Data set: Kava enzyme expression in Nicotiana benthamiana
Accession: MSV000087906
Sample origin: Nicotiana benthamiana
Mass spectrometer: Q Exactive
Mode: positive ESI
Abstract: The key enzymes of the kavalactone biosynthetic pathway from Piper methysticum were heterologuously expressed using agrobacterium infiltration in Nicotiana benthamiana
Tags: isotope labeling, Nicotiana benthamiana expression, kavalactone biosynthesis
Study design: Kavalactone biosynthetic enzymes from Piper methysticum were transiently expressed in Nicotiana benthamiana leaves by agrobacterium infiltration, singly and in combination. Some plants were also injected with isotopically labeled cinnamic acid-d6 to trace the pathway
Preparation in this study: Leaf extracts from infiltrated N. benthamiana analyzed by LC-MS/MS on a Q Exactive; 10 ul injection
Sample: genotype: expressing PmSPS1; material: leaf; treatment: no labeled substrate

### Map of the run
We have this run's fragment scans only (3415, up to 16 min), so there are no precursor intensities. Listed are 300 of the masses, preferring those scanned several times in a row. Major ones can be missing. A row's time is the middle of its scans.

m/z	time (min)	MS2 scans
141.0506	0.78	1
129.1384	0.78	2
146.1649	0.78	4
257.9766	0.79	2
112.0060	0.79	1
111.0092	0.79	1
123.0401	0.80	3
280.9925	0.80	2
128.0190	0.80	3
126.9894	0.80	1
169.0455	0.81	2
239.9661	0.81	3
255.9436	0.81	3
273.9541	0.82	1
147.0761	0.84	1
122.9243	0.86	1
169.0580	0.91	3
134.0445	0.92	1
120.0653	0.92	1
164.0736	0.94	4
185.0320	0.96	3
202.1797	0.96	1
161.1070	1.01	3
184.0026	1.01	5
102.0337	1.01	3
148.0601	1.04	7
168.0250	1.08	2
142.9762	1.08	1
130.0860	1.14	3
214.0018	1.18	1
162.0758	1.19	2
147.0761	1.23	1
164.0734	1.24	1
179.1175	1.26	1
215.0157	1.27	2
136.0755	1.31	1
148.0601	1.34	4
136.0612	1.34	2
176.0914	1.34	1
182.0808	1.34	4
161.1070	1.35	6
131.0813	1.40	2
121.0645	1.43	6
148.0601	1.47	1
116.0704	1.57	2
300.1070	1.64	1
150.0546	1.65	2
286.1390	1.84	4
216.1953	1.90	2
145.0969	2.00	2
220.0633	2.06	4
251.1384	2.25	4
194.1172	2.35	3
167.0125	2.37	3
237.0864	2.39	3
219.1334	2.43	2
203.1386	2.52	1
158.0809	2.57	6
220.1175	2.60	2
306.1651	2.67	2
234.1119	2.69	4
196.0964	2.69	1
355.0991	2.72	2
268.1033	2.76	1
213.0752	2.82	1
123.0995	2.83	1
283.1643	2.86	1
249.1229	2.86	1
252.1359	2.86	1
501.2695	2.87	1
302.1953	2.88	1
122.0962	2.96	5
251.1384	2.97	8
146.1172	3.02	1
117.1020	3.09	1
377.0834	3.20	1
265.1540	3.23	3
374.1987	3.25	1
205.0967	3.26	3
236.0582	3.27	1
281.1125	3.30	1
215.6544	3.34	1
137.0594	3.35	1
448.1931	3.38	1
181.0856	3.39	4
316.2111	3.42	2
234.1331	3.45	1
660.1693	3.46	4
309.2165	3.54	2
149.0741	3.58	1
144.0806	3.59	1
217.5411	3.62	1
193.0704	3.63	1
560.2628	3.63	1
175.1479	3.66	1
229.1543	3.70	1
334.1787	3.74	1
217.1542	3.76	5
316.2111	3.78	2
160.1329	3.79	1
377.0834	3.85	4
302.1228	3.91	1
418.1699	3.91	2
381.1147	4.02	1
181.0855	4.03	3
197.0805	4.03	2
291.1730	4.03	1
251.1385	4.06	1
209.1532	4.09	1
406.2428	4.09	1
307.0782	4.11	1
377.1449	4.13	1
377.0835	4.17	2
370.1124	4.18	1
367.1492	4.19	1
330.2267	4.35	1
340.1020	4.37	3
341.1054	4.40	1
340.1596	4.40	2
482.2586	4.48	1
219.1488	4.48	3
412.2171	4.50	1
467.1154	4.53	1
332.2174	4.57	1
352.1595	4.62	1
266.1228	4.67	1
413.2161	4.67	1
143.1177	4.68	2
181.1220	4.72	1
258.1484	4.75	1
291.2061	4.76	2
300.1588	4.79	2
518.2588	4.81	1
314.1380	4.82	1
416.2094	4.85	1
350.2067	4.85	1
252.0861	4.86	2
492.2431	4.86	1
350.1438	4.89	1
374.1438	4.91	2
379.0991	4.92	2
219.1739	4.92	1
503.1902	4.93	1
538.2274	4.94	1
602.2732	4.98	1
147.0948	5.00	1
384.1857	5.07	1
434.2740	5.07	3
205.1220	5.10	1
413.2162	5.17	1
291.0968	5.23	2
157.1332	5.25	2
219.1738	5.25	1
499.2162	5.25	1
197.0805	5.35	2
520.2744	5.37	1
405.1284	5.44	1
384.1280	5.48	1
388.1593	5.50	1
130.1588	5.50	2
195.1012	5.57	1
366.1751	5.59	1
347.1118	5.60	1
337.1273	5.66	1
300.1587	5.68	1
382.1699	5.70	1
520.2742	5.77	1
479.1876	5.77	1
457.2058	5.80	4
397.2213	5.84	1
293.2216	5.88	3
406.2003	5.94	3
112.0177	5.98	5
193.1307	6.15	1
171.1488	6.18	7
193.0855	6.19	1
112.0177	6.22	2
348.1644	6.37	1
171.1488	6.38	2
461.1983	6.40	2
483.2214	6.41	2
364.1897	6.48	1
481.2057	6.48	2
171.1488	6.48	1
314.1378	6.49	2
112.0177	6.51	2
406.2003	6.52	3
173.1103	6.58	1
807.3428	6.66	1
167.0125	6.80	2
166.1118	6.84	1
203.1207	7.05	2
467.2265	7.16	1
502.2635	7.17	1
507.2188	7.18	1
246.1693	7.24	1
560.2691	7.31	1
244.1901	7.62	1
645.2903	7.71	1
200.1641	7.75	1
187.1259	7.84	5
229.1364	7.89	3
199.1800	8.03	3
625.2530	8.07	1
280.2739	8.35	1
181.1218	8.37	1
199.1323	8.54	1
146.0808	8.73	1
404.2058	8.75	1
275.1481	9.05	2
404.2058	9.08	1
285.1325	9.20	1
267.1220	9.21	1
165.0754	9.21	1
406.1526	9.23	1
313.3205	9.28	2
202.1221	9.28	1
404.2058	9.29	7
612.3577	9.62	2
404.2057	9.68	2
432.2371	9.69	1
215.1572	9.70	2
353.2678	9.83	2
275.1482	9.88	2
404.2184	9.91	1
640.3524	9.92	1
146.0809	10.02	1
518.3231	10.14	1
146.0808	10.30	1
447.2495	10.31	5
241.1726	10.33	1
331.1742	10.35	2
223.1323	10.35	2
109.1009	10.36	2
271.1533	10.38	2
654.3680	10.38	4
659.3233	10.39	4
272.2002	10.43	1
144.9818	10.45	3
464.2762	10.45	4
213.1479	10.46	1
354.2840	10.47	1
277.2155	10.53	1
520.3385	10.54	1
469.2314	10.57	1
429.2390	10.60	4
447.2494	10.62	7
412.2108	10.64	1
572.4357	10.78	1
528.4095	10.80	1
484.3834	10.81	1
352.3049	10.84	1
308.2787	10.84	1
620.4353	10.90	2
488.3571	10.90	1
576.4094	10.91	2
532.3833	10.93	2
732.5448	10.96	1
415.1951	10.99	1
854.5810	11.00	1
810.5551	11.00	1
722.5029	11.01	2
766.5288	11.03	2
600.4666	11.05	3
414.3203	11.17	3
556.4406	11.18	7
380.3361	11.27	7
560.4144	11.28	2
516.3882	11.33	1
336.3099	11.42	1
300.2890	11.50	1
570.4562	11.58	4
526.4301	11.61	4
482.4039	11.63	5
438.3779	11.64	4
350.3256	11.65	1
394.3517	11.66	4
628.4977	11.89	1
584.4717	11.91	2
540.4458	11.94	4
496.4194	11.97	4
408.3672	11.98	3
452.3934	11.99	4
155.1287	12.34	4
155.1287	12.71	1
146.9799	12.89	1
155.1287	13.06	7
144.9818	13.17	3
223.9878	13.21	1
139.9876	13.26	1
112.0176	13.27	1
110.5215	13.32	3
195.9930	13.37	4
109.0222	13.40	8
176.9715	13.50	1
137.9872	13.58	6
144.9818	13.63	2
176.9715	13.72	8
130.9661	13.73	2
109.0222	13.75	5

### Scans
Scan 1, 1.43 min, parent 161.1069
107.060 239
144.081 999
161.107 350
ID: [M+H]+ of C10H12N2, probably Anatabine, C1=CCC(c2cccnc2)NC1. Estimated probability 0.90.
Peaks: m/z 107.060 C6H7N2+ loss of C4H6 | m/z 144.081 C10H10N+ loss of NH3 | m/z 161.107 precursor
Candidates for C10H12N2 [M+H]+, with the chance of each: Anatabine, C1=CCC(c2cccnc2)NC1, p=0.90 | none of these, p=0.10

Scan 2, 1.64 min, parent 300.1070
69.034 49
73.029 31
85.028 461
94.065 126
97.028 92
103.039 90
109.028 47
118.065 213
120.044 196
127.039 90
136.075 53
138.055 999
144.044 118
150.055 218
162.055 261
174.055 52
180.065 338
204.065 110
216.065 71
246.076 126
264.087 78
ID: [M+H]+ of C13H17NO7. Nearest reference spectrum N-(4-carboxyphenyl)hexopyranosylamine, C1(O)C(O)C(CO)OC(Nc2ccc(C(=O)O)cc2)C1O; the fit is partial, so an isomer is as likely. Class: Benzenoids > Benzene and substituted derivatives.
Peaks: m/z 69.034 C4H5O+ | m/z 85.028 C4H5O2+ | m/z 118.065 C8H8N+ | m/z 120.044 C7H6NO+ | m/z 138.055 C7H8NO2+ | m/z 144.044 C9H6NO+ | m/z 150.055 C8H8NO2+ | m/z 162.055 C9H8NO2+ | m/z 180.065 C9H10NO3+ | m/z 204.065 C11H10NO3+ | m/z 246.076 C13H12NO4+ loss of 3 H2O

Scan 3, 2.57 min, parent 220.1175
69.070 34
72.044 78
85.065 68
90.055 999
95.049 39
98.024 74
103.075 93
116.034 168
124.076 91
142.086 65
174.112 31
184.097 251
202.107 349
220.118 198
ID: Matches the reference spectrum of pantothenic acid. Formula C9H17NO5, ion [M+H]+, structure CC(C)(CO)C(O)C(=O)NCCC(=O)O. Belongs to Organic oxygen compounds / Organooxygen compounds.
Peaks: m/z 69.070 C5H9+ | m/z 72.044 C3H6NO+ | m/z 85.065 C5H9O+ | m/z 90.055 C3H8NO2+ | m/z 95.049 C6H7O+ | m/z 98.024 C4H4NO2+ | m/z 103.075 C5H11O2+ (piece *C(O)C(C)(C)CO) | m/z 116.034 C4H6NO3+ (piece *C(=O)NCCC(=O)O) | m/z 124.076 C7H10NO+ | m/z 142.086 C7H12NO2+ loss of C2H6O3 | m/z 174.112 C8H16NO3+ loss of CH2O2 | m/z 184.097 C9H14NO3+ loss of 2 H2O | m/z 202.107 C9H16NO4+ loss of H2O | m/z 220.118 precursor

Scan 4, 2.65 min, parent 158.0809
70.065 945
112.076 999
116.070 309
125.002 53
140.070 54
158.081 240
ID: [M+H]+ of C7H11NO3, probably N-acetylproline, CC(=O)N1CCCC1C(=O)O. Estimated probability 0.82. Likely class: Carboxylic acids and derivatives.
Peaks: m/z 70.065 C4H8N+ pyrrolinium (proline/pyrrolidine immonium) | m/z 112.076 C6H10NO+ loss of CH2O2 | m/z 116.070 C5H10NO2+ loss of C2H2O | m/z 140.070 C7H10NO2+ loss of H2O | m/z 158.081 precursor
Candidates for C7H11NO3 [M+H]+, with the chance of each: N-acetylproline, CC(=O)N1CCCC1C(=O)O, p=0.82 | none of these, p=0.18

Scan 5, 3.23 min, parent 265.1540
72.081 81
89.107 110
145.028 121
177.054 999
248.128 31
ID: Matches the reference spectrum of Feruloylputrescine. Formula C14H20N2O3, ion [M+H]+, structure COc1cc(C=CC(=O)NCCCCN)ccc1O. Class: Phenylpropanoids and polyketides > Cinnamic acids and derivatives.
Peaks: m/z 72.081 C4H10N+ (piece *CCCCN) | m/z 89.107 C4H13N2+ (piece *NCCCCN) | m/z 145.028 C9H5O2+ | m/z 177.054 C10H9O3+ feruloyl acylium | m/z 248.128 C14H18NO3+ loss of NH3

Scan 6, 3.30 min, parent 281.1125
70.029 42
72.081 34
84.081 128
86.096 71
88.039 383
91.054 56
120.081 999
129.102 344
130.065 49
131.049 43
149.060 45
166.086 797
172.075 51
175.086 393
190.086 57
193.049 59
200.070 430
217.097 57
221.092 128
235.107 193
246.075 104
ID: C13H16N2O5, seen as [M+H]+. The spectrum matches Asp-Phe, NC(CC(=O)O)C(=O)NC(Cc1ccccc1)C(=O)O (MSI level 2). Regioisomers cannot be ruled out by MS2. Class: Carboxylic acids and derivatives.
Peaks: m/z 70.029 C3H4NO+ | m/z 88.039 C3H6NO2+ | m/z 91.054 C7H7+ benzyl/tropylium | m/z 120.081 C8H10N+ phenylalanine immonium | m/z 130.065 C9H8N+ | m/z 131.049 C9H7O+ | m/z 149.060 C9H9O2+ (piece *C(Cc1ccccc1)C(=O)O) | m/z 166.086 C9H12NO2+ (piece *NC(Cc1ccccc1)C(=O)O) | m/z 172.075 C11H10NO+ | m/z 175.086 C10H11N2O+ | m/z 190.086 C11H12NO2+ loss of C2H5NO3 | m/z 200.070 C12H10NO2+ | m/z 217.097 C12H13N2O2+ loss of CH2O2 + H2O | m/z 221.092 C11H13N2O3+ (piece *C(N)C(=O)NC(Cc1ccccc1)C(=O)O) | m/z 235.107 C12H15N2O3+ loss of CH2O2 | m/z 246.075 C13H12NO4+ loss of H2O + NH3

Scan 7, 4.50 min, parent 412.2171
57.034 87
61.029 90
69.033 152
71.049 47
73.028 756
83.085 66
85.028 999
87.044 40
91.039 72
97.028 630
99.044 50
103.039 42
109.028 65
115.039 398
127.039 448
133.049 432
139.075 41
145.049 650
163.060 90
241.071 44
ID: 3-Hexenylvicianoside, CCC=CCCOC1OC(COC2OCC(O)C(O)C2O)C(O)C(O)C1O or a close isomer (C17H30O10, [M+NH4]+). Estimated probability 0.96. Likely class: Fatty Acyls.
Peaks: m/z 57.034 C3H5O+ | m/z 61.029 C2H5O2+ | m/z 69.033 C4H5O+ | m/z 71.049 C4H7O+ | m/z 73.028 C3H5O2+ | m/z 83.085 C6H11+ | m/z 85.028 C4H5O2+ | m/z 91.039 C3H7O3+ | m/z 97.028 C5H5O2+ | m/z 99.044 C5H7O2+ | m/z 103.039 C4H7O3+ | m/z 109.028 C6H5O2+ | m/z 115.039 C5H7O3+ | m/z 127.039 C6H7O3+ | m/z 133.049 C5H9O4+ | m/z 139.075 C8H11O2+ | m/z 145.049 C6H9O4+ | m/z 163.060 C6H11O5+
Candidates for C17H30O10 [M+NH4]+, with the chance of each: 3-Hexenylvicianoside, CCC=CCCOC1OC(COC2OCC(O)C(O)C2O)C(O)C(O)C1O, p=0.21 | none of these, p=0.79

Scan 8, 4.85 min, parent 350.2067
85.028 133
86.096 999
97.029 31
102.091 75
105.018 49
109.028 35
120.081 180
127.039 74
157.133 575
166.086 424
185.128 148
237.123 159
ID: [M+H]+ of C18H27N3O4; probably Ile-Ala-Phe, CCC(C)C(N)C(=O)NC(C)C(=O)NC(Cc1ccccc1)C(=O)O or a near isomer. Estimated probability 0.72. Likely class: Polypeptides.
Peaks: m/z 85.028 C4H5O2+ | m/z 86.096 C5H12N+ | m/z 102.091 C5H12NO+ | m/z 105.018 C3H5O4+ | m/z 120.081 C8H10N+ | m/z 127.039 C6H7O3+ | m/z 157.133 C8H17N2O+ | m/z 166.086 C9H12NO2+ | m/z 185.128 C9H17N2O2+ | m/z 237.123 C12H17N2O3+

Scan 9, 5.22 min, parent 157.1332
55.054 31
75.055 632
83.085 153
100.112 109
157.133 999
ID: [M+H]+ of C8H16N2O; best candidate, uncertain: 1-cyclohexyl-3-methylurea, CNC(=O)NC1CCCCC1. Estimated probability 0.61.
Peaks: m/z 55.054 C4H7+ | m/z 75.055 C2H7N2O+ loss of C6H10 | m/z 83.085 C6H11+ loss of C2H6N2O | m/z 100.112 C6H14N+ loss of C2H3NO | m/z 157.133 precursor
Candidates for C8H16N2O [M+H]+, with the chance of each: 1-cyclohexyl-3-methylurea, CNC(=O)NC1CCCCC1, p=0.61 | none of these, p=0.39

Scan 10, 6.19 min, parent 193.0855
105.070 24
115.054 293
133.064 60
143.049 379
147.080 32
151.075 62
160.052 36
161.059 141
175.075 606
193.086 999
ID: [M+H]+ of C11H12O3, probably Dehydrozingerone, COc1cc(C=CC(C)=O)ccc1O. Estimated probability 0.79. Likely class: Cinnamic acids and derivatives.
Peaks: m/z 105.070 C8H9+ loss of C3H4O3 | m/z 115.054 C9H7+ loss of C2H6O3 | m/z 133.064 C9H9O+ loss of C2H4O2 | m/z 143.049 C10H7O+ | m/z 147.080 C10H11O+ loss of CH2O2 | m/z 151.075 C9H11O2+ loss of C2H2O | m/z 161.059 C10H9O2+ loss of CH4O | m/z 175.075 C11H11O2+ loss of H2O | m/z 193.086 precursor
Candidates for C11H12O3 [M+H]+, with the chance of each: Dehydrozingerone, COc1cc(C=CC(C)=O)ccc1O, p=0.79 | 4-(3-hydroxy-4-methoxyphenyl)but-3-en-2-one, COc1ccc(C=CC(C)=O)cc1O, p=0.03 | none of these, p=0.18

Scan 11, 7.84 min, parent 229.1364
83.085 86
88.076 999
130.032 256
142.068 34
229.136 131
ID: [M+H]+ of C11H20N2OS, probably N-cyclohexylmorpholine-4-carbothioamide, S=C(NC1CCCCC1)N1CCOCC1. Estimated probability 0.74. Likely class: Oxazinanes.
Peaks: m/z 83.085 C6H11+ (piece *C1CCCCC1) | m/z 88.076 C4H10NO+ (piece *N1CCOCC1) | m/z 130.032 C5H8NOS+ (piece *C(=S)N1CCOCC1) | m/z 229.136 precursor
Candidates for C11H20N2OS [M+H]+, with the chance of each: N-cyclohexylmorpholine-4-carbothioamide, S=C(NC1CCCCC1)N1CCOCC1, p=0.74 | none of these, p=0.26

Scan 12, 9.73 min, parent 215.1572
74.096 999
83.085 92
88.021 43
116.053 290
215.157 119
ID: [M+H]+ of C11H22N2S, probably 3-cyclohexyl-1,1-diethylthiourea, CCN(CC)C(=S)NC1CCCCC1. Estimated probability 0.77. Likely class: Thioureas.
Peaks: m/z 74.096 C4H12N+ (piece *N(CC)CC) | m/z 83.085 C6H11+ (piece *C1CCCCC1) | m/z 88.021 C3H6NS+ | m/z 116.053 C5H10NS+ (piece *C(=S)N(CC)CC) | m/z 215.157 precursor
Candidates for C11H22N2S [M+H]+, with the chance of each: 3-cyclohexyl-1,1-diethylthiourea, CCN(CC)C(=S)NC1CCCCC1, p=0.77 | none of these, p=0.23

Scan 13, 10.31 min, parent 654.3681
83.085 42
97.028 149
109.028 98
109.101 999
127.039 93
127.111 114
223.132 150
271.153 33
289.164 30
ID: [M+NH4]+ of C30H52O14; a weak lead is CCC(C)CCCC(=O)OC1C(OC2(CO)OC(COC(C)=O)C(O)C2O)OC(CO)C(O)C1OC(=O)CCCC(C)CC or something close to it. Estimated probability 0.52. Likely class: Saccharolipids.
Peaks: m/z 83.085 C6H11+ | m/z 97.028 C5H5O2+ | m/z 109.028 C6H5O2+ | m/z 109.101 C8H13+ | m/z 127.039 C6H7O3+ | m/z 127.111 C8H15O+ | m/z 223.132 C13H19O3+
Candidates for C30H52O14 [M+NH4]+, with the chance of each: CCC(C)CCCC(=O)OC1C(OC2(CO)OC(COC(C)=O)C(O)C2O)OC(CO)C(O)C1OC(=O)CCCC(C)CC, p=0.13 | none of these, p=0.87

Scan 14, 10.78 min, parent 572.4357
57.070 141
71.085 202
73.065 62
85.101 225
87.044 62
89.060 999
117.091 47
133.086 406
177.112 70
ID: [M+NH4]+ of C28H58O10; a weak lead is CCCCCCCCCCOCCOCCOCCOCCOCCOCCOCCOCCOCCO or something close to it. Estimated probability 0.54. Likely class: Organooxygen compounds.
Peaks: m/z 57.070 C4H9+ | m/z 71.085 C5H11+ | m/z 73.065 C4H9O+ | m/z 85.101 C6H13+ | m/z 87.044 C4H7O2+ | m/z 89.060 C4H9O2+ | m/z 117.091 C6H13O2+ | m/z 133.086 C6H13O3+ | m/z 177.112 C8H17O4+

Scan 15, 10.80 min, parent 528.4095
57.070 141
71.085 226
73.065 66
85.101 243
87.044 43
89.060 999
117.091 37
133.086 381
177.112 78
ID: [M+NH4]+ of C26H54O9; probably CCCCCCCCCCOCCOCCOCCOCCOCCOCCOCCOCCO or a near isomer. Estimated probability 0.71. Likely class: Organooxygen compounds.
Peaks: m/z 57.070 C4H9+ | m/z 71.085 C5H11+ | m/z 73.065 C4H9O+ | m/z 85.101 C6H13+ | m/z 87.044 C4H7O2+ | m/z 89.060 C4H9O2+ | m/z 133.086 C6H13O3+ | m/z 177.112 C8H17O4+

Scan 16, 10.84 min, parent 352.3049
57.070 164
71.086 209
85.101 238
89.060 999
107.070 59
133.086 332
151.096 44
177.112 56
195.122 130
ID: [M+NH4]+ of C18H38O5; a weak lead is 2-[2-[2-(2-decoxyethoxy)ethoxy]ethoxy]ethanol, CCCCCCCCCCOCCOCCOCCOCCO or something close to it. Estimated probability 0.58. Likely class: Organooxygen compounds.
Peaks: m/z 57.070 C4H9+ | m/z 71.086 C5H11+ | m/z 85.101 C6H13+ | m/z 107.070 C4H11O3+ | m/z 151.096 C6H15O4+ | m/z 195.122 C8H19O5+

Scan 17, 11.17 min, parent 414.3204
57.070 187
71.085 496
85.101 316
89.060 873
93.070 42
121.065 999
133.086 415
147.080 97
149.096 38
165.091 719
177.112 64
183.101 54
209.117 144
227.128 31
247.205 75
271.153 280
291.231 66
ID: [M+NH4]+ of C23H40O5; a weak lead is nonoxynol 4, CCCCCCCCCc1ccc(OCCOCCOCCOCCO)cc1 or something close to it. Estimated probability 0.51.
Peaks: m/z 57.070 C4H9+ | m/z 71.085 C5H11+ | m/z 85.101 C6H13+ | m/z 93.070 C7H9+ | m/z 121.065 C8H9O+ | m/z 147.080 C10H11O+ | m/z 165.091 C10H13O2+ | m/z 183.101 C10H15O3+ | m/z 209.117 C12H17O3+ | m/z 271.153 C14H23O5+

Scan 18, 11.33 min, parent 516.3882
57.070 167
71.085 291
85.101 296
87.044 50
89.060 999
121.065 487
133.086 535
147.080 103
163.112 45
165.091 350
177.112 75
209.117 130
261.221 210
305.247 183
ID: [M+NH4]+ of C28H50O7; a weak lead is CCCCCCCCCCc1ccc(OCCOCCOCCOCCOCCOCCO)cc1 or something close to it. Estimated probability 0.52.
Peaks: m/z 57.070 C4H9+ | m/z 71.085 C5H11+ | m/z 85.101 C6H13+ | m/z 87.044 C4H7O2+ | m/z 121.065 C8H9O+ | m/z 147.080 C10H11O+ | m/z 163.112 C11H15O+ | m/z 165.091 C10H13O2+ | m/z 209.117 C12H17O3+ | m/z 261.221 C18H29O+
Candidates for C28H50O7 [M+NH4]+, with the chance of each: CCCCCCCCCCc1ccc(OCCOCCOCCOCCOCCOCCO)cc1, p=0.30 | CCCCCCCC(C)(C)c1ccc(OCCOCCOCCOCCOCCOCCO)cc1 (in silico), p=0.03 | none of these, p=0.67

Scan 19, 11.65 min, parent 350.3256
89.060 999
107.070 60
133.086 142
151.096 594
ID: [M+NH4]+ of C19H40O4; probably 2-[2-(2-tridecoxyethoxy)ethoxy]ethanol, CCCCCCCCCCCCCOCCOCCOCCO or a near isomer. Estimated probability 0.73. Likely class: Organooxygen compounds.
Peaks: m/z 107.070 C4H11O3+ | m/z 151.096 C6H15O4+

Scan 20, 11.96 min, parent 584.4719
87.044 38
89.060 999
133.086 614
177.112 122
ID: [M+NH4]+ of C30H62O9; a weak lead is CCCCCCCCCCCCCCOCCOCCOCCOCCOCCOCCOCCOCCO or something close to it. Estimated probability 0.60. Likely class: Organooxygen compounds.
Peaks: m/z 89.060 C4H9O2+ | m/z 133.086 C6H13O3+ | m/z 177.112 C8H17O4+

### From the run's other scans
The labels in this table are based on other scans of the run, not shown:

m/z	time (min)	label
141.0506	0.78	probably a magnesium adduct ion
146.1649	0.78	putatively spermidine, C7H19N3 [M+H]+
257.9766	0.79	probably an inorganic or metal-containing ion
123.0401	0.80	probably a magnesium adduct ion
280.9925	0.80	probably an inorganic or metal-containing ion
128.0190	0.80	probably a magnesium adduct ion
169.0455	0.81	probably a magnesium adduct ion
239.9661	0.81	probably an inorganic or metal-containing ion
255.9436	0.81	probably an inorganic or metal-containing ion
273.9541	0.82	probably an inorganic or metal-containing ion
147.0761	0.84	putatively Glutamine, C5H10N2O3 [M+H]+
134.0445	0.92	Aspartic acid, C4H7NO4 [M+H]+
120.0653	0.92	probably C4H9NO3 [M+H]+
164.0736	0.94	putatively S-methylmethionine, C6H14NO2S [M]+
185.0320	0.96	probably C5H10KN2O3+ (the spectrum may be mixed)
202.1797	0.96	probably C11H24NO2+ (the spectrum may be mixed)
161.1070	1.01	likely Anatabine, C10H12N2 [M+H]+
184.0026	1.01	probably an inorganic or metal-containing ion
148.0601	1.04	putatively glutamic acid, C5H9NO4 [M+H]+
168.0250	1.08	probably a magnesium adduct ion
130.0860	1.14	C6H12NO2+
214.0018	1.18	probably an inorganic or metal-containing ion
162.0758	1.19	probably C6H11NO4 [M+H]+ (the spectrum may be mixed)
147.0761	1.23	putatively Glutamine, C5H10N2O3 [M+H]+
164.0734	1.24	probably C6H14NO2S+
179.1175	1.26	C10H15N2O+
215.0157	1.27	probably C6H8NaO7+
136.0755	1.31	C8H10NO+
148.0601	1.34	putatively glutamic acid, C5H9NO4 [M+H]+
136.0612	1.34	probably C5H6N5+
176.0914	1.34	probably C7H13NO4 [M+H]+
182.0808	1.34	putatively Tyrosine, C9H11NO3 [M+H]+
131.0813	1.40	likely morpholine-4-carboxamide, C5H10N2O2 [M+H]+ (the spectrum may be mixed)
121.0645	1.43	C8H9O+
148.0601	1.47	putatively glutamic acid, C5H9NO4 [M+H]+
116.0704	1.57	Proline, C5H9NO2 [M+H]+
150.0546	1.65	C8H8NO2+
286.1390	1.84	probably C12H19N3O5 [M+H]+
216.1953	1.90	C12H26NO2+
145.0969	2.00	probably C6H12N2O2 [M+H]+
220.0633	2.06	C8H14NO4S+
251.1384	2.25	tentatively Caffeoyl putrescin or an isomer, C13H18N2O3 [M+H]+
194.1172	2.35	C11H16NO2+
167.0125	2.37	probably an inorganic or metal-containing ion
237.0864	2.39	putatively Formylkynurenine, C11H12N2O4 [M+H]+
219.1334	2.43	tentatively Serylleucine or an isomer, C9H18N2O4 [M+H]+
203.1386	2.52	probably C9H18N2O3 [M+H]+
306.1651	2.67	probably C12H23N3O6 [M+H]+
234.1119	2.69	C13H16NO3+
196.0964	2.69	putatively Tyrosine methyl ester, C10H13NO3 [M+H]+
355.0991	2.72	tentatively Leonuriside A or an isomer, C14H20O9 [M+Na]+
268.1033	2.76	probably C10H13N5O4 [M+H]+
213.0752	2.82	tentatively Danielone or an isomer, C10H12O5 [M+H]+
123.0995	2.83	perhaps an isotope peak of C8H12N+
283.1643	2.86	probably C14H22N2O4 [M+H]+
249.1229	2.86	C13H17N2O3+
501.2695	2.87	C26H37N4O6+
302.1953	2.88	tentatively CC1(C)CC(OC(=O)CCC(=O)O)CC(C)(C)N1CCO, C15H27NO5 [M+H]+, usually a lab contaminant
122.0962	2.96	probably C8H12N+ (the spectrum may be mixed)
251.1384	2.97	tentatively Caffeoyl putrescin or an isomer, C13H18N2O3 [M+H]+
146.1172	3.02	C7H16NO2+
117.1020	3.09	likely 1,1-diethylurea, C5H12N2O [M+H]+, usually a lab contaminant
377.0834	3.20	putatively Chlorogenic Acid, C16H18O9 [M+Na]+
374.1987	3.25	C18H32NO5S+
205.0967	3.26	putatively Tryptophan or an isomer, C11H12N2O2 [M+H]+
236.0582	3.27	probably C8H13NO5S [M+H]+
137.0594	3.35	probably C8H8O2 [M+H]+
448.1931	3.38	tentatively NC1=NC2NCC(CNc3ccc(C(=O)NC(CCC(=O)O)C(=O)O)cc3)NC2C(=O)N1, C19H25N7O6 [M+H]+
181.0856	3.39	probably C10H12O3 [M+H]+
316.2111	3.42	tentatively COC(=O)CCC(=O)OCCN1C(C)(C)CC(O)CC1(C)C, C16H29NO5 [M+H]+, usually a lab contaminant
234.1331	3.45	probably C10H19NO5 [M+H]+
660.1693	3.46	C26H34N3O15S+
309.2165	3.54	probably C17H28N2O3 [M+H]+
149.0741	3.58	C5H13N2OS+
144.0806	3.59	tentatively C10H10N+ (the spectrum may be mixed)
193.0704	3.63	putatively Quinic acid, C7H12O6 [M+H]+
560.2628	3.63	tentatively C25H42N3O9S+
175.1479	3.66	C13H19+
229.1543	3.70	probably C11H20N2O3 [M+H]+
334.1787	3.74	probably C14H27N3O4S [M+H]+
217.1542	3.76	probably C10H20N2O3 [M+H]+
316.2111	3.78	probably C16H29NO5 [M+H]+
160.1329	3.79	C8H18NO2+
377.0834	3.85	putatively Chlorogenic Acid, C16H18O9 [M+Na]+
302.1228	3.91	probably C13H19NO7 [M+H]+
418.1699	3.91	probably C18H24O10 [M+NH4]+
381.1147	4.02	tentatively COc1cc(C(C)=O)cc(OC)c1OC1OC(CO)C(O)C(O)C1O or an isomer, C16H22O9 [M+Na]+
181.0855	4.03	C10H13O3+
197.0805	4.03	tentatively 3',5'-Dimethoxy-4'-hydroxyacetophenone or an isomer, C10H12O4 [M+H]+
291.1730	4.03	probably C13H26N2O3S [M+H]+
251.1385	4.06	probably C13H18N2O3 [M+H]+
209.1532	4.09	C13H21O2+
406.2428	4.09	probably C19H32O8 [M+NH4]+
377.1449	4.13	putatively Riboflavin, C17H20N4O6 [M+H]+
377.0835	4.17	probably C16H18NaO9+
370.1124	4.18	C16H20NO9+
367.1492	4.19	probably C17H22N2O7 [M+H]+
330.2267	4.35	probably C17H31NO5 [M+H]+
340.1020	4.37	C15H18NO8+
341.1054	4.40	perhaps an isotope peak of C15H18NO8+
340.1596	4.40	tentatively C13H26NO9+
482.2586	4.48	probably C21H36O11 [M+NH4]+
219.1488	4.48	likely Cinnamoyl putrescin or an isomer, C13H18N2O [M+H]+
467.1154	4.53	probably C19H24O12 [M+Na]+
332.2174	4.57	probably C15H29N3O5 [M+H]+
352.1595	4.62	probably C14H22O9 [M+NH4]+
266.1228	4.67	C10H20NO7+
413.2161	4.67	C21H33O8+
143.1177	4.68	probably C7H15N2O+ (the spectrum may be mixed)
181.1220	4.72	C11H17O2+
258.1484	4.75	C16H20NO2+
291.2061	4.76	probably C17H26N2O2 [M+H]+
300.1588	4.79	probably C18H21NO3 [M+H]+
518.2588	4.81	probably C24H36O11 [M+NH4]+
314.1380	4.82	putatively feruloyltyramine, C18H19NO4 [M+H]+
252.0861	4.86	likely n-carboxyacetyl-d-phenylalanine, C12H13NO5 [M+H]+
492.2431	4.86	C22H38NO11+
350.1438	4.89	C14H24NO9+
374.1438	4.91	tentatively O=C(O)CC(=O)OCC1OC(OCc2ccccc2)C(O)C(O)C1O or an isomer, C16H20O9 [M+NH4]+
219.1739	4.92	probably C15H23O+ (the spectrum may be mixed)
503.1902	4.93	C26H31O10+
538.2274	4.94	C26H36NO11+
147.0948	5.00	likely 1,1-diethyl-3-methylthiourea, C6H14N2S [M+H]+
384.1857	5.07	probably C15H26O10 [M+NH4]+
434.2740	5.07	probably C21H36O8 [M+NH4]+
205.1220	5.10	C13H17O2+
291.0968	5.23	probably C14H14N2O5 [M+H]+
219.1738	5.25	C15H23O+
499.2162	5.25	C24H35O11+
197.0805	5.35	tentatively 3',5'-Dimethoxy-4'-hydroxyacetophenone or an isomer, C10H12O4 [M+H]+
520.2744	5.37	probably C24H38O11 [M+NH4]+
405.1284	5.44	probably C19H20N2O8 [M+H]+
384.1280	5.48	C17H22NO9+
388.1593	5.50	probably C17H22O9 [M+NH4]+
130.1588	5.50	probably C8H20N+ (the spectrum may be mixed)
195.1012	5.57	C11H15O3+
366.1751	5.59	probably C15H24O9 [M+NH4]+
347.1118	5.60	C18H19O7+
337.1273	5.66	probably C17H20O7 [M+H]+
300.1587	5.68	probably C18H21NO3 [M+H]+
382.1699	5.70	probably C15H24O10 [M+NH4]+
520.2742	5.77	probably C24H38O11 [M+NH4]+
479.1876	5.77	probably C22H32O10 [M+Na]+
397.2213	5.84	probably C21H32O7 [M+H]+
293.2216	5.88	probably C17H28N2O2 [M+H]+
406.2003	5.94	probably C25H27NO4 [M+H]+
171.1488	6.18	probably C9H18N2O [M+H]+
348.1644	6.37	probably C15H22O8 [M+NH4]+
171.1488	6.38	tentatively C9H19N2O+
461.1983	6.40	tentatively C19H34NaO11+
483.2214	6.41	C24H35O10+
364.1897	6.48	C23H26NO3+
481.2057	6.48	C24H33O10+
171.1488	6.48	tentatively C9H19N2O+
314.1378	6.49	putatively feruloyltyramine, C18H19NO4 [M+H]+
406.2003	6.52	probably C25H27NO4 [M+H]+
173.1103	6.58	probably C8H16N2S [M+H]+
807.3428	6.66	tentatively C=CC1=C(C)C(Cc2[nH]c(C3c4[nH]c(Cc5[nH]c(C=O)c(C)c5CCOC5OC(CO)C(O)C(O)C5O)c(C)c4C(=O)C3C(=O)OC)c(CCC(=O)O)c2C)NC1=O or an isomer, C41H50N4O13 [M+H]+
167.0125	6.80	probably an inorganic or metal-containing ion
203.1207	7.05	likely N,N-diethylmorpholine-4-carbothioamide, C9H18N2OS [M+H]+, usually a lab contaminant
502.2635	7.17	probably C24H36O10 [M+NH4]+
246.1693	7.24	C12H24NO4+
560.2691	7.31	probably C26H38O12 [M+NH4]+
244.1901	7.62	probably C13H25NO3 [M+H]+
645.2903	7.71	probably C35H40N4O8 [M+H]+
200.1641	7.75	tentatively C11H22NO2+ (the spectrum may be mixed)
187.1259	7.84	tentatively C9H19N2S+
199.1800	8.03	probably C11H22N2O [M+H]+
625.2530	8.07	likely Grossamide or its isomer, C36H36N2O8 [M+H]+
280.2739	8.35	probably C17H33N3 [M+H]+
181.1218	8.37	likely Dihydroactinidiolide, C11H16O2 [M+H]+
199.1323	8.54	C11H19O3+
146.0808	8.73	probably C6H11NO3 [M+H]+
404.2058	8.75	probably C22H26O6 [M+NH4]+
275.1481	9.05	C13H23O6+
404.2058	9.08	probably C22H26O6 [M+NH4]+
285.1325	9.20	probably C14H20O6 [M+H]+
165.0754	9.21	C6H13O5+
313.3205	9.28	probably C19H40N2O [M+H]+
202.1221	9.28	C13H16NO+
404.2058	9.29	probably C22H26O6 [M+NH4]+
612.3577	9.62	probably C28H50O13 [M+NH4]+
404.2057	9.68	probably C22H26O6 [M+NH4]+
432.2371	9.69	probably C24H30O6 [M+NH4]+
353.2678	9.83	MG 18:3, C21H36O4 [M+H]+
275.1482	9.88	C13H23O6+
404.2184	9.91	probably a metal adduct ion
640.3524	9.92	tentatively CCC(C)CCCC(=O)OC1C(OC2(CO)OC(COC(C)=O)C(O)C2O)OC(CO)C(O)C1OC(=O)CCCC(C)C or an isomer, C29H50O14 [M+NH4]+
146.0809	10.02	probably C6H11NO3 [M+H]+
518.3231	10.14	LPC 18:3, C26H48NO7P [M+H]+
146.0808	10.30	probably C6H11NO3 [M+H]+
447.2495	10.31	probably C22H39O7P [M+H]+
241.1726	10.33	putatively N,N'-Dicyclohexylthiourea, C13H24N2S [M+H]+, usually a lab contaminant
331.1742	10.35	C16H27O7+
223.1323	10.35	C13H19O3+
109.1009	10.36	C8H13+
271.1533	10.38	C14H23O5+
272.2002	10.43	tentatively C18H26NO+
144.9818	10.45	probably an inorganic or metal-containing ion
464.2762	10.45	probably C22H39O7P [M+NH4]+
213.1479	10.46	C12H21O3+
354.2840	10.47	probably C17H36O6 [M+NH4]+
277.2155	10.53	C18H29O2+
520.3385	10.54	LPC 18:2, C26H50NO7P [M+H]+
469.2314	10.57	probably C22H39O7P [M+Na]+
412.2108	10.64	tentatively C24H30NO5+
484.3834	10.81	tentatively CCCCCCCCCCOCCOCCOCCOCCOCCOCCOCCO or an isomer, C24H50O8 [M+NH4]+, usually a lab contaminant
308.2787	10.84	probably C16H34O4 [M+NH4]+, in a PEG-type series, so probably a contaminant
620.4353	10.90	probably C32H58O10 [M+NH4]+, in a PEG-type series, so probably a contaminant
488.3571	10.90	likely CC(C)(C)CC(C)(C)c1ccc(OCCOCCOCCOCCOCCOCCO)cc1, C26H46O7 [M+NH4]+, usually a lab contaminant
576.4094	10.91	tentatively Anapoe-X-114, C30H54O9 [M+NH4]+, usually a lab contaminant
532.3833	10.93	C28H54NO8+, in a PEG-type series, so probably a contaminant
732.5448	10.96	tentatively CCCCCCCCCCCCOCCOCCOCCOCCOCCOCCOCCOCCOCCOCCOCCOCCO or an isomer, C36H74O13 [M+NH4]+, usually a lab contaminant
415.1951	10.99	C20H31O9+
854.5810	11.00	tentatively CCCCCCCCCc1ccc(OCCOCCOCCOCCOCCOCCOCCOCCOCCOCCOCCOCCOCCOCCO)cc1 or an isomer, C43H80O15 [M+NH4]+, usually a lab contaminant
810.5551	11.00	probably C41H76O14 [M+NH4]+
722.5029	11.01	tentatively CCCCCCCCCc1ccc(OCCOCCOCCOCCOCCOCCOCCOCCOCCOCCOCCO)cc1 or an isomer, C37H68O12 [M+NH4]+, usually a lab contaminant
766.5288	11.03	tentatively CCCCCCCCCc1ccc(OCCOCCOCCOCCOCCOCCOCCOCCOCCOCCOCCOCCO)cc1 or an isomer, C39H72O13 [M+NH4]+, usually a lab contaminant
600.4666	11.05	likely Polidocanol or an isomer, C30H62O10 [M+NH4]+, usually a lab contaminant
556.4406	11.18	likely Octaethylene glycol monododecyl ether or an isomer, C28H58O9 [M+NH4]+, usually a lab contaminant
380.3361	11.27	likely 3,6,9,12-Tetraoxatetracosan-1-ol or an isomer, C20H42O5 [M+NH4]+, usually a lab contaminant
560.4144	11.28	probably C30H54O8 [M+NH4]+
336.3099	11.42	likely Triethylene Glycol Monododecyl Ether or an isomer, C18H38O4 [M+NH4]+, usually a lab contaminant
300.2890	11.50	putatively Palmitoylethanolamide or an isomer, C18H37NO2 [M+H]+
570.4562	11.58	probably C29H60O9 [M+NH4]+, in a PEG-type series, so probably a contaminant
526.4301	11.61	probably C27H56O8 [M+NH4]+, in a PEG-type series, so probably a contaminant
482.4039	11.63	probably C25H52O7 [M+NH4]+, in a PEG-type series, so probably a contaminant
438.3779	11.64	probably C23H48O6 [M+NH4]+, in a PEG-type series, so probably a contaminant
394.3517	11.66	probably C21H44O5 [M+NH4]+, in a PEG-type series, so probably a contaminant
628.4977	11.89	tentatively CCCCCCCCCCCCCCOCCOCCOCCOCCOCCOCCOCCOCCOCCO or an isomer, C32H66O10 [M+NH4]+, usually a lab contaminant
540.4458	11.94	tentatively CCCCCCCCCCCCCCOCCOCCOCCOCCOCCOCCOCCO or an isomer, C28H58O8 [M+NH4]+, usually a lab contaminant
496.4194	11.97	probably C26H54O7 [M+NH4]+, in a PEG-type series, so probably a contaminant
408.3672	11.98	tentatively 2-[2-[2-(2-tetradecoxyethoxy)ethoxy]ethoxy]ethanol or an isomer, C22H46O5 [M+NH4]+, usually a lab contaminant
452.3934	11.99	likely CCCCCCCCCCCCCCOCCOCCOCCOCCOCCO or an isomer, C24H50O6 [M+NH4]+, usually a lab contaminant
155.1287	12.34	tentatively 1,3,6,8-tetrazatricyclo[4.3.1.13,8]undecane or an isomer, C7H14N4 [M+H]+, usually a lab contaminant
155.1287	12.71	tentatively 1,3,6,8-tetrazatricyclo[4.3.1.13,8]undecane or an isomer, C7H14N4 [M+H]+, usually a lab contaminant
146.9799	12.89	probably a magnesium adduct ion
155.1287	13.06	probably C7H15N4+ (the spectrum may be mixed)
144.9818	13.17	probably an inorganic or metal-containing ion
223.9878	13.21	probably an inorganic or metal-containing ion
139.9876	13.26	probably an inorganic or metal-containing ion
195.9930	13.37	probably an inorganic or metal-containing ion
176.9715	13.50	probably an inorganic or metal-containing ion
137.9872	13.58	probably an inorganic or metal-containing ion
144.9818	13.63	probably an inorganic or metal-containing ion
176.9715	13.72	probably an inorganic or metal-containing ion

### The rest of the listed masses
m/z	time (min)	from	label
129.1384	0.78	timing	probably [M+H-NH3]+ of the molecule that gives 146.1649 (putatively spermidine)
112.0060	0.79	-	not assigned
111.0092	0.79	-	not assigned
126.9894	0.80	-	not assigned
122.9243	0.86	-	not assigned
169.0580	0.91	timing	probably [M+Na]+ of the molecule that gives 147.0761 (putatively Glutamine)
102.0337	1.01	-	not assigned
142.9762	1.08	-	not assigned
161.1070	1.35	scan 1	likely Anatabine, C10H12N2 [M+H]+
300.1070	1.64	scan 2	tentatively N-(4-carboxyphenyl)hexopyranosylamine or an isomer, C13H17NO7 [M+H]+
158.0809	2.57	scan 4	likely N-acetylproline, C7H11NO3 [M+H]+
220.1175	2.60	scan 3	putatively pantothenic acid, C9H17NO5 [M+H]+
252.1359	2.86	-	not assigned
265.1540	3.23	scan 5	putatively Feruloylputrescine, C14H20N2O3 [M+H]+
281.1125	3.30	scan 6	putatively Asp-Phe, C13H16N2O5 [M+H]+
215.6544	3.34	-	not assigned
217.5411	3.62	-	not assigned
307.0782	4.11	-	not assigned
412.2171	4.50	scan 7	3-Hexenylvicianoside or an isomer, C17H30O10 [M+NH4]+
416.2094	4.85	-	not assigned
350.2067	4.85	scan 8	likely Ile-Ala-Phe or an isomer, C18H27N3O4 [M+H]+
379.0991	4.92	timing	probably [M+Na]+ of the molecule that gives 374.1438 (tentatively O=C(O)CC(=O)OCC1OC(OCc2ccccc2)C(O)C(O)C1O or an isomer)
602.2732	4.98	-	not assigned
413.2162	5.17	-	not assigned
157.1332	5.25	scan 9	tentatively 1-cyclohexyl-3-methylurea, C8H16N2O [M+H]+, usually a lab contaminant
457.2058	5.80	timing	probably [M+H]+ of the molecule that gives 479.1876 (C22H32O10)
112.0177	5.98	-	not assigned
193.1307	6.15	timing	probably [M+Na]+ of the molecule that gives 171.1488 (C9H18N2O)
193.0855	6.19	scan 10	likely Dehydrozingerone, C11H12O3 [M+H]+
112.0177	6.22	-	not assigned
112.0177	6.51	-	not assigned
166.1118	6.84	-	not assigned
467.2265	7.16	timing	probably [M+H-H2O]+ of the molecule that gives 502.2635 (C24H36O10)
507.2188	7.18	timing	probably [M+Na]+ of the molecule that gives 502.2635 (C24H36O10)
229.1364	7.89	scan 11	likely N-cyclohexylmorpholine-4-carbothioamide, C11H20N2OS [M+H]+, usually a lab contaminant
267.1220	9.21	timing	probably [M+H-H2O]+ of the molecule that gives 285.1325 (C14H20O6)
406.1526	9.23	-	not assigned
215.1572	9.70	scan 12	likely 3-cyclohexyl-1,1-diethylthiourea, C11H22N2S [M+H]+, usually a lab contaminant
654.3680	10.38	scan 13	tentatively CCC(C)CCCC(=O)OC1C(OC2(CO)OC(COC(C)=O)C(O)C2O)OC(CO)C(O)C1OC(=O)CCCC(C)CC or an isomer, C30H52O14 [M+NH4]+
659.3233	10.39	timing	probably [M+Na]+ of the molecule that gives 654.3680 (C30H52O14)
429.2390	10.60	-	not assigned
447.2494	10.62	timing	probably [M+H]+ of the molecule that gives 469.2314 (C22H39O7P)
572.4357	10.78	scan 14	tentatively CCCCCCCCCCOCCOCCOCCOCCOCCOCCOCCOCCOCCO or an isomer, C28H58O10 [M+NH4]+, usually a lab contaminant
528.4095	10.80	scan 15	likely CCCCCCCCCCOCCOCCOCCOCCOCCOCCOCCOCCO or an isomer, C26H54O9 [M+NH4]+, usually a lab contaminant
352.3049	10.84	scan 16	tentatively 2-[2-[2-(2-decoxyethoxy)ethoxy]ethoxy]ethanol or an isomer, C18H38O5 [M+NH4]+, usually a lab contaminant
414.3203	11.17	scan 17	tentatively nonoxynol 4 or an isomer, C23H40O5 [M+NH4]+, usually a lab contaminant
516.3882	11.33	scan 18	tentatively CCCCCCCCCCc1ccc(OCCOCCOCCOCCOCCOCCO)cc1 or an isomer, C28H50O7 [M+NH4]+, usually a lab contaminant
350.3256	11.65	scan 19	likely 2-[2-(2-tridecoxyethoxy)ethoxy]ethanol or an isomer, C19H40O4 [M+NH4]+, usually a lab contaminant
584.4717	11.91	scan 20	tentatively CCCCCCCCCCCCCCOCCOCCOCCOCCOCCOCCOCCOCCO or an isomer, C30H62O9 [M+NH4]+, usually a lab contaminant
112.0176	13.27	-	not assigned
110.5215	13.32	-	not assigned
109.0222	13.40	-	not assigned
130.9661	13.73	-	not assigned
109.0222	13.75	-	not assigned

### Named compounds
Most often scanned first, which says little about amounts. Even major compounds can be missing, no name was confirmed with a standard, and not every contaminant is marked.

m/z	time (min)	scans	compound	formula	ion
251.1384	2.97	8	tentatively Caffeoyl putrescin or an isomer	C13H18N2O3	[M+H]+
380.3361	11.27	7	likely 3,6,9,12-Tetraoxatetracosan-1-ol or an isomer, usually a lab contaminant	C20H42O5	[M+NH4]+
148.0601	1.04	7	putatively glutamic acid	C5H9NO4	[M+H]+
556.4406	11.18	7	likely Octaethylene glycol monododecyl ether or an isomer, usually a lab contaminant	C28H58O9	[M+NH4]+
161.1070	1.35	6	likely Anatabine	C10H12N2	[M+H]+
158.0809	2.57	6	likely N-acetylproline	C7H11NO3	[M+H]+
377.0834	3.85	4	putatively Chlorogenic Acid	C16H18O9	[M+Na]+
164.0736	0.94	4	putatively S-methylmethionine	C6H14NO2S	[M]+
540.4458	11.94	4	tentatively CCCCCCCCCCCCCCOCCOCCOCCOCCOCCOCCOCCO or an isomer, usually a lab contaminant	C28H58O8	[M+NH4]+
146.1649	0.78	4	putatively spermidine	C7H19N3	[M+H]+
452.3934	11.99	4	likely CCCCCCCCCCCCCCOCCOCCOCCOCCOCCO or an isomer, usually a lab contaminant	C24H50O6	[M+NH4]+
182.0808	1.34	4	putatively Tyrosine	C9H11NO3	[M+H]+
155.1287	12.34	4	tentatively 1,3,6,8-tetrazatricyclo[4.3.1.13,8]undecane or an isomer, usually a lab contaminant	C7H14N4	[M+H]+
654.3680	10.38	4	tentatively CCC(C)CCCC(=O)OC1C(OC2(CO)OC(COC(C)=O)C(O)C2O)OC(CO)C(O)C1OC(=O)CCCC(C)CC or an isomer	C30H52O14	[M+NH4]+
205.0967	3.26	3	putatively Tryptophan or an isomer	C11H12N2O2	[M+H]+
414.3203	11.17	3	tentatively nonoxynol 4 or an isomer, usually a lab contaminant	C23H40O5	[M+NH4]+
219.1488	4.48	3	likely Cinnamoyl putrescin or an isomer	C13H18N2O	[M+H]+
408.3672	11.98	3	tentatively 2-[2-[2-(2-tetradecoxyethoxy)ethoxy]ethoxy]ethanol or an isomer, usually a lab contaminant	C22H46O5	[M+NH4]+
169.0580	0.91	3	putatively Glutamine	C5H10N2O3	probably [M+Na]+
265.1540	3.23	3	putatively Feruloylputrescine	C14H20N2O3	[M+H]+
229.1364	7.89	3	likely N-cyclohexylmorpholine-4-carbothioamide, usually a lab contaminant	C11H20N2OS	[M+H]+
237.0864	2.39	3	putatively Formylkynurenine	C11H12N2O4	[M+H]+
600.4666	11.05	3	likely Polidocanol or an isomer, usually a lab contaminant	C30H62O10	[M+NH4]+
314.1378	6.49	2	putatively feruloyltyramine	C18H19NO4	[M+H]+
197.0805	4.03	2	tentatively 3',5'-Dimethoxy-4'-hydroxyacetophenone or an isomer	C10H12O4	[M+H]+
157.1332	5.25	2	tentatively 1-cyclohexyl-3-methylurea, usually a lab contaminant	C8H16N2O	[M+H]+
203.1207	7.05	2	likely N,N-diethylmorpholine-4-carbothioamide, usually a lab contaminant	C9H18N2OS	[M+H]+
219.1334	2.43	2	tentatively Serylleucine or an isomer	C9H18N2O4	[M+H]+
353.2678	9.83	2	MG 18:3	C21H36O4	[M+H]+
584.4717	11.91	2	tentatively CCCCCCCCCCCCCCOCCOCCOCCOCCOCCOCCOCCOCCO or an isomer, usually a lab contaminant	C30H62O9	[M+NH4]+
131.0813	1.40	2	likely morpholine-4-carboxamide (the spectrum may be mixed)	C5H10N2O2	[M+H]+
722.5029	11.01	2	tentatively CCCCCCCCCc1ccc(OCCOCCOCCOCCOCCOCCOCCOCCOCCOCCOCCO)cc1 or an isomer, usually a lab contaminant	C37H68O12	[M+NH4]+
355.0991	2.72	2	tentatively Leonuriside A or an isomer	C14H20O9	[M+Na]+
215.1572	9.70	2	likely 3-cyclohexyl-1,1-diethylthiourea, usually a lab contaminant	C11H22N2S	[M+H]+
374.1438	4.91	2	tentatively O=C(O)CC(=O)OCC1OC(OCc2ccccc2)C(O)C(O)C1O or an isomer	C16H20O9	[M+NH4]+
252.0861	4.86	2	likely n-carboxyacetyl-d-phenylalanine	C12H13NO5	[M+H]+
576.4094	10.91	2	tentatively Anapoe-X-114, usually a lab contaminant	C30H54O9	[M+NH4]+
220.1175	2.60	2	putatively pantothenic acid	C9H17NO5	[M+H]+
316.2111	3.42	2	tentatively COC(=O)CCC(=O)OCCN1C(C)(C)CC(O)CC1(C)C, usually a lab contaminant	C16H29NO5	[M+H]+
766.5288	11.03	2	tentatively CCCCCCCCCc1ccc(OCCOCCOCCOCCOCCOCCOCCOCCOCCOCCOCCOCCO)cc1 or an isomer, usually a lab contaminant	C39H72O13	[M+NH4]+
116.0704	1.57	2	Proline	C5H9NO2	[M+H]+
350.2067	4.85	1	likely Ile-Ala-Phe or an isomer	C18H27N3O4	[M+H]+
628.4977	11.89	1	tentatively CCCCCCCCCCCCCCOCCOCCOCCOCCOCCOCCOCCOCCOCCO or an isomer, usually a lab contaminant	C32H66O10	[M+NH4]+
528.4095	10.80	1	likely CCCCCCCCCCOCCOCCOCCOCCOCCOCCOCCOCCO or an isomer, usually a lab contaminant	C26H54O9	[M+NH4]+
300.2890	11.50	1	putatively Palmitoylethanolamide or an isomer	C18H37NO2	[M+H]+
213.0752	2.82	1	tentatively Danielone or an isomer	C10H12O5	[M+H]+
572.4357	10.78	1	tentatively CCCCCCCCCCOCCOCCOCCOCCOCCOCCOCCOCCOCCO or an isomer, usually a lab contaminant	C28H58O10	[M+NH4]+
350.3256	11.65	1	likely 2-[2-(2-tridecoxyethoxy)ethoxy]ethanol or an isomer, usually a lab contaminant	C19H40O4	[M+NH4]+
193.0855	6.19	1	likely Dehydrozingerone	C11H12O3	[M+H]+
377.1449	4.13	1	putatively Riboflavin	C17H20N4O6	[M+H]+
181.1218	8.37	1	likely Dihydroactinidiolide	C11H16O2	[M+H]+
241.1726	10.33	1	putatively N,N'-Dicyclohexylthiourea, usually a lab contaminant	C13H24N2S	[M+H]+
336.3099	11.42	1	likely Triethylene Glycol Monododecyl Ether or an isomer, usually a lab contaminant	C18H38O4	[M+NH4]+
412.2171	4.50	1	3-Hexenylvicianoside or an isomer	C17H30O10	[M+NH4]+
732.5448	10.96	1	tentatively CCCCCCCCCCCCOCCOCCOCCOCCOCCOCCOCCOCCOCCOCCOCCOCCO or an isomer, usually a lab contaminant	C36H74O13	[M+NH4]+
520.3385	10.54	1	LPC 18:2	C26H50NO7P	[M+H]+
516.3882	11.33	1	tentatively CCCCCCCCCCc1ccc(OCCOCCOCCOCCOCCOCCO)cc1 or an isomer, usually a lab contaminant	C28H50O7	[M+NH4]+
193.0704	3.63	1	putatively Quinic acid	C7H12O6	[M+H]+
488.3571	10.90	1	likely CC(C)(C)CC(C)(C)c1ccc(OCCOCCOCCOCCOCCOCCO)cc1, usually a lab contaminant	C26H46O7	[M+NH4]+
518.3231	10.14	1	LPC 18:3	C26H48NO7P	[M+H]+
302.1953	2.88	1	tentatively CC1(C)CC(OC(=O)CCC(=O)O)CC(C)(C)N1CCO, usually a lab contaminant	C15H27NO5	[M+H]+
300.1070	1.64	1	tentatively N-(4-carboxyphenyl)hexopyranosylamine or an isomer	C13H17NO7	[M+H]+
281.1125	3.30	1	putatively Asp-Phe	C13H16N2O5	[M+H]+
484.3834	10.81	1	tentatively CCCCCCCCCCOCCOCCOCCOCCOCCOCCOCCO or an isomer, usually a lab contaminant	C24H50O8	[M+NH4]+
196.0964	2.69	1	putatively Tyrosine methyl ester	C10H13NO3	[M+H]+
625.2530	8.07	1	likely Grossamide or its isomer	C36H36N2O8	[M+H]+
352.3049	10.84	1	tentatively 2-[2-[2-(2-decoxyethoxy)ethoxy]ethoxy]ethanol or an isomer, usually a lab contaminant	C18H38O5	[M+NH4]+
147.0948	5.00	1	likely 1,1-diethyl-3-methylthiourea	C6H14N2S	[M+H]+
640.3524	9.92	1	tentatively CCC(C)CCCC(=O)OC1C(OC2(CO)OC(COC(C)=O)C(O)C2O)OC(CO)C(O)C1OC(=O)CCCC(C)C or an isomer	C29H50O14	[M+NH4]+
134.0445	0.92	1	Aspartic acid	C4H7NO4	[M+H]+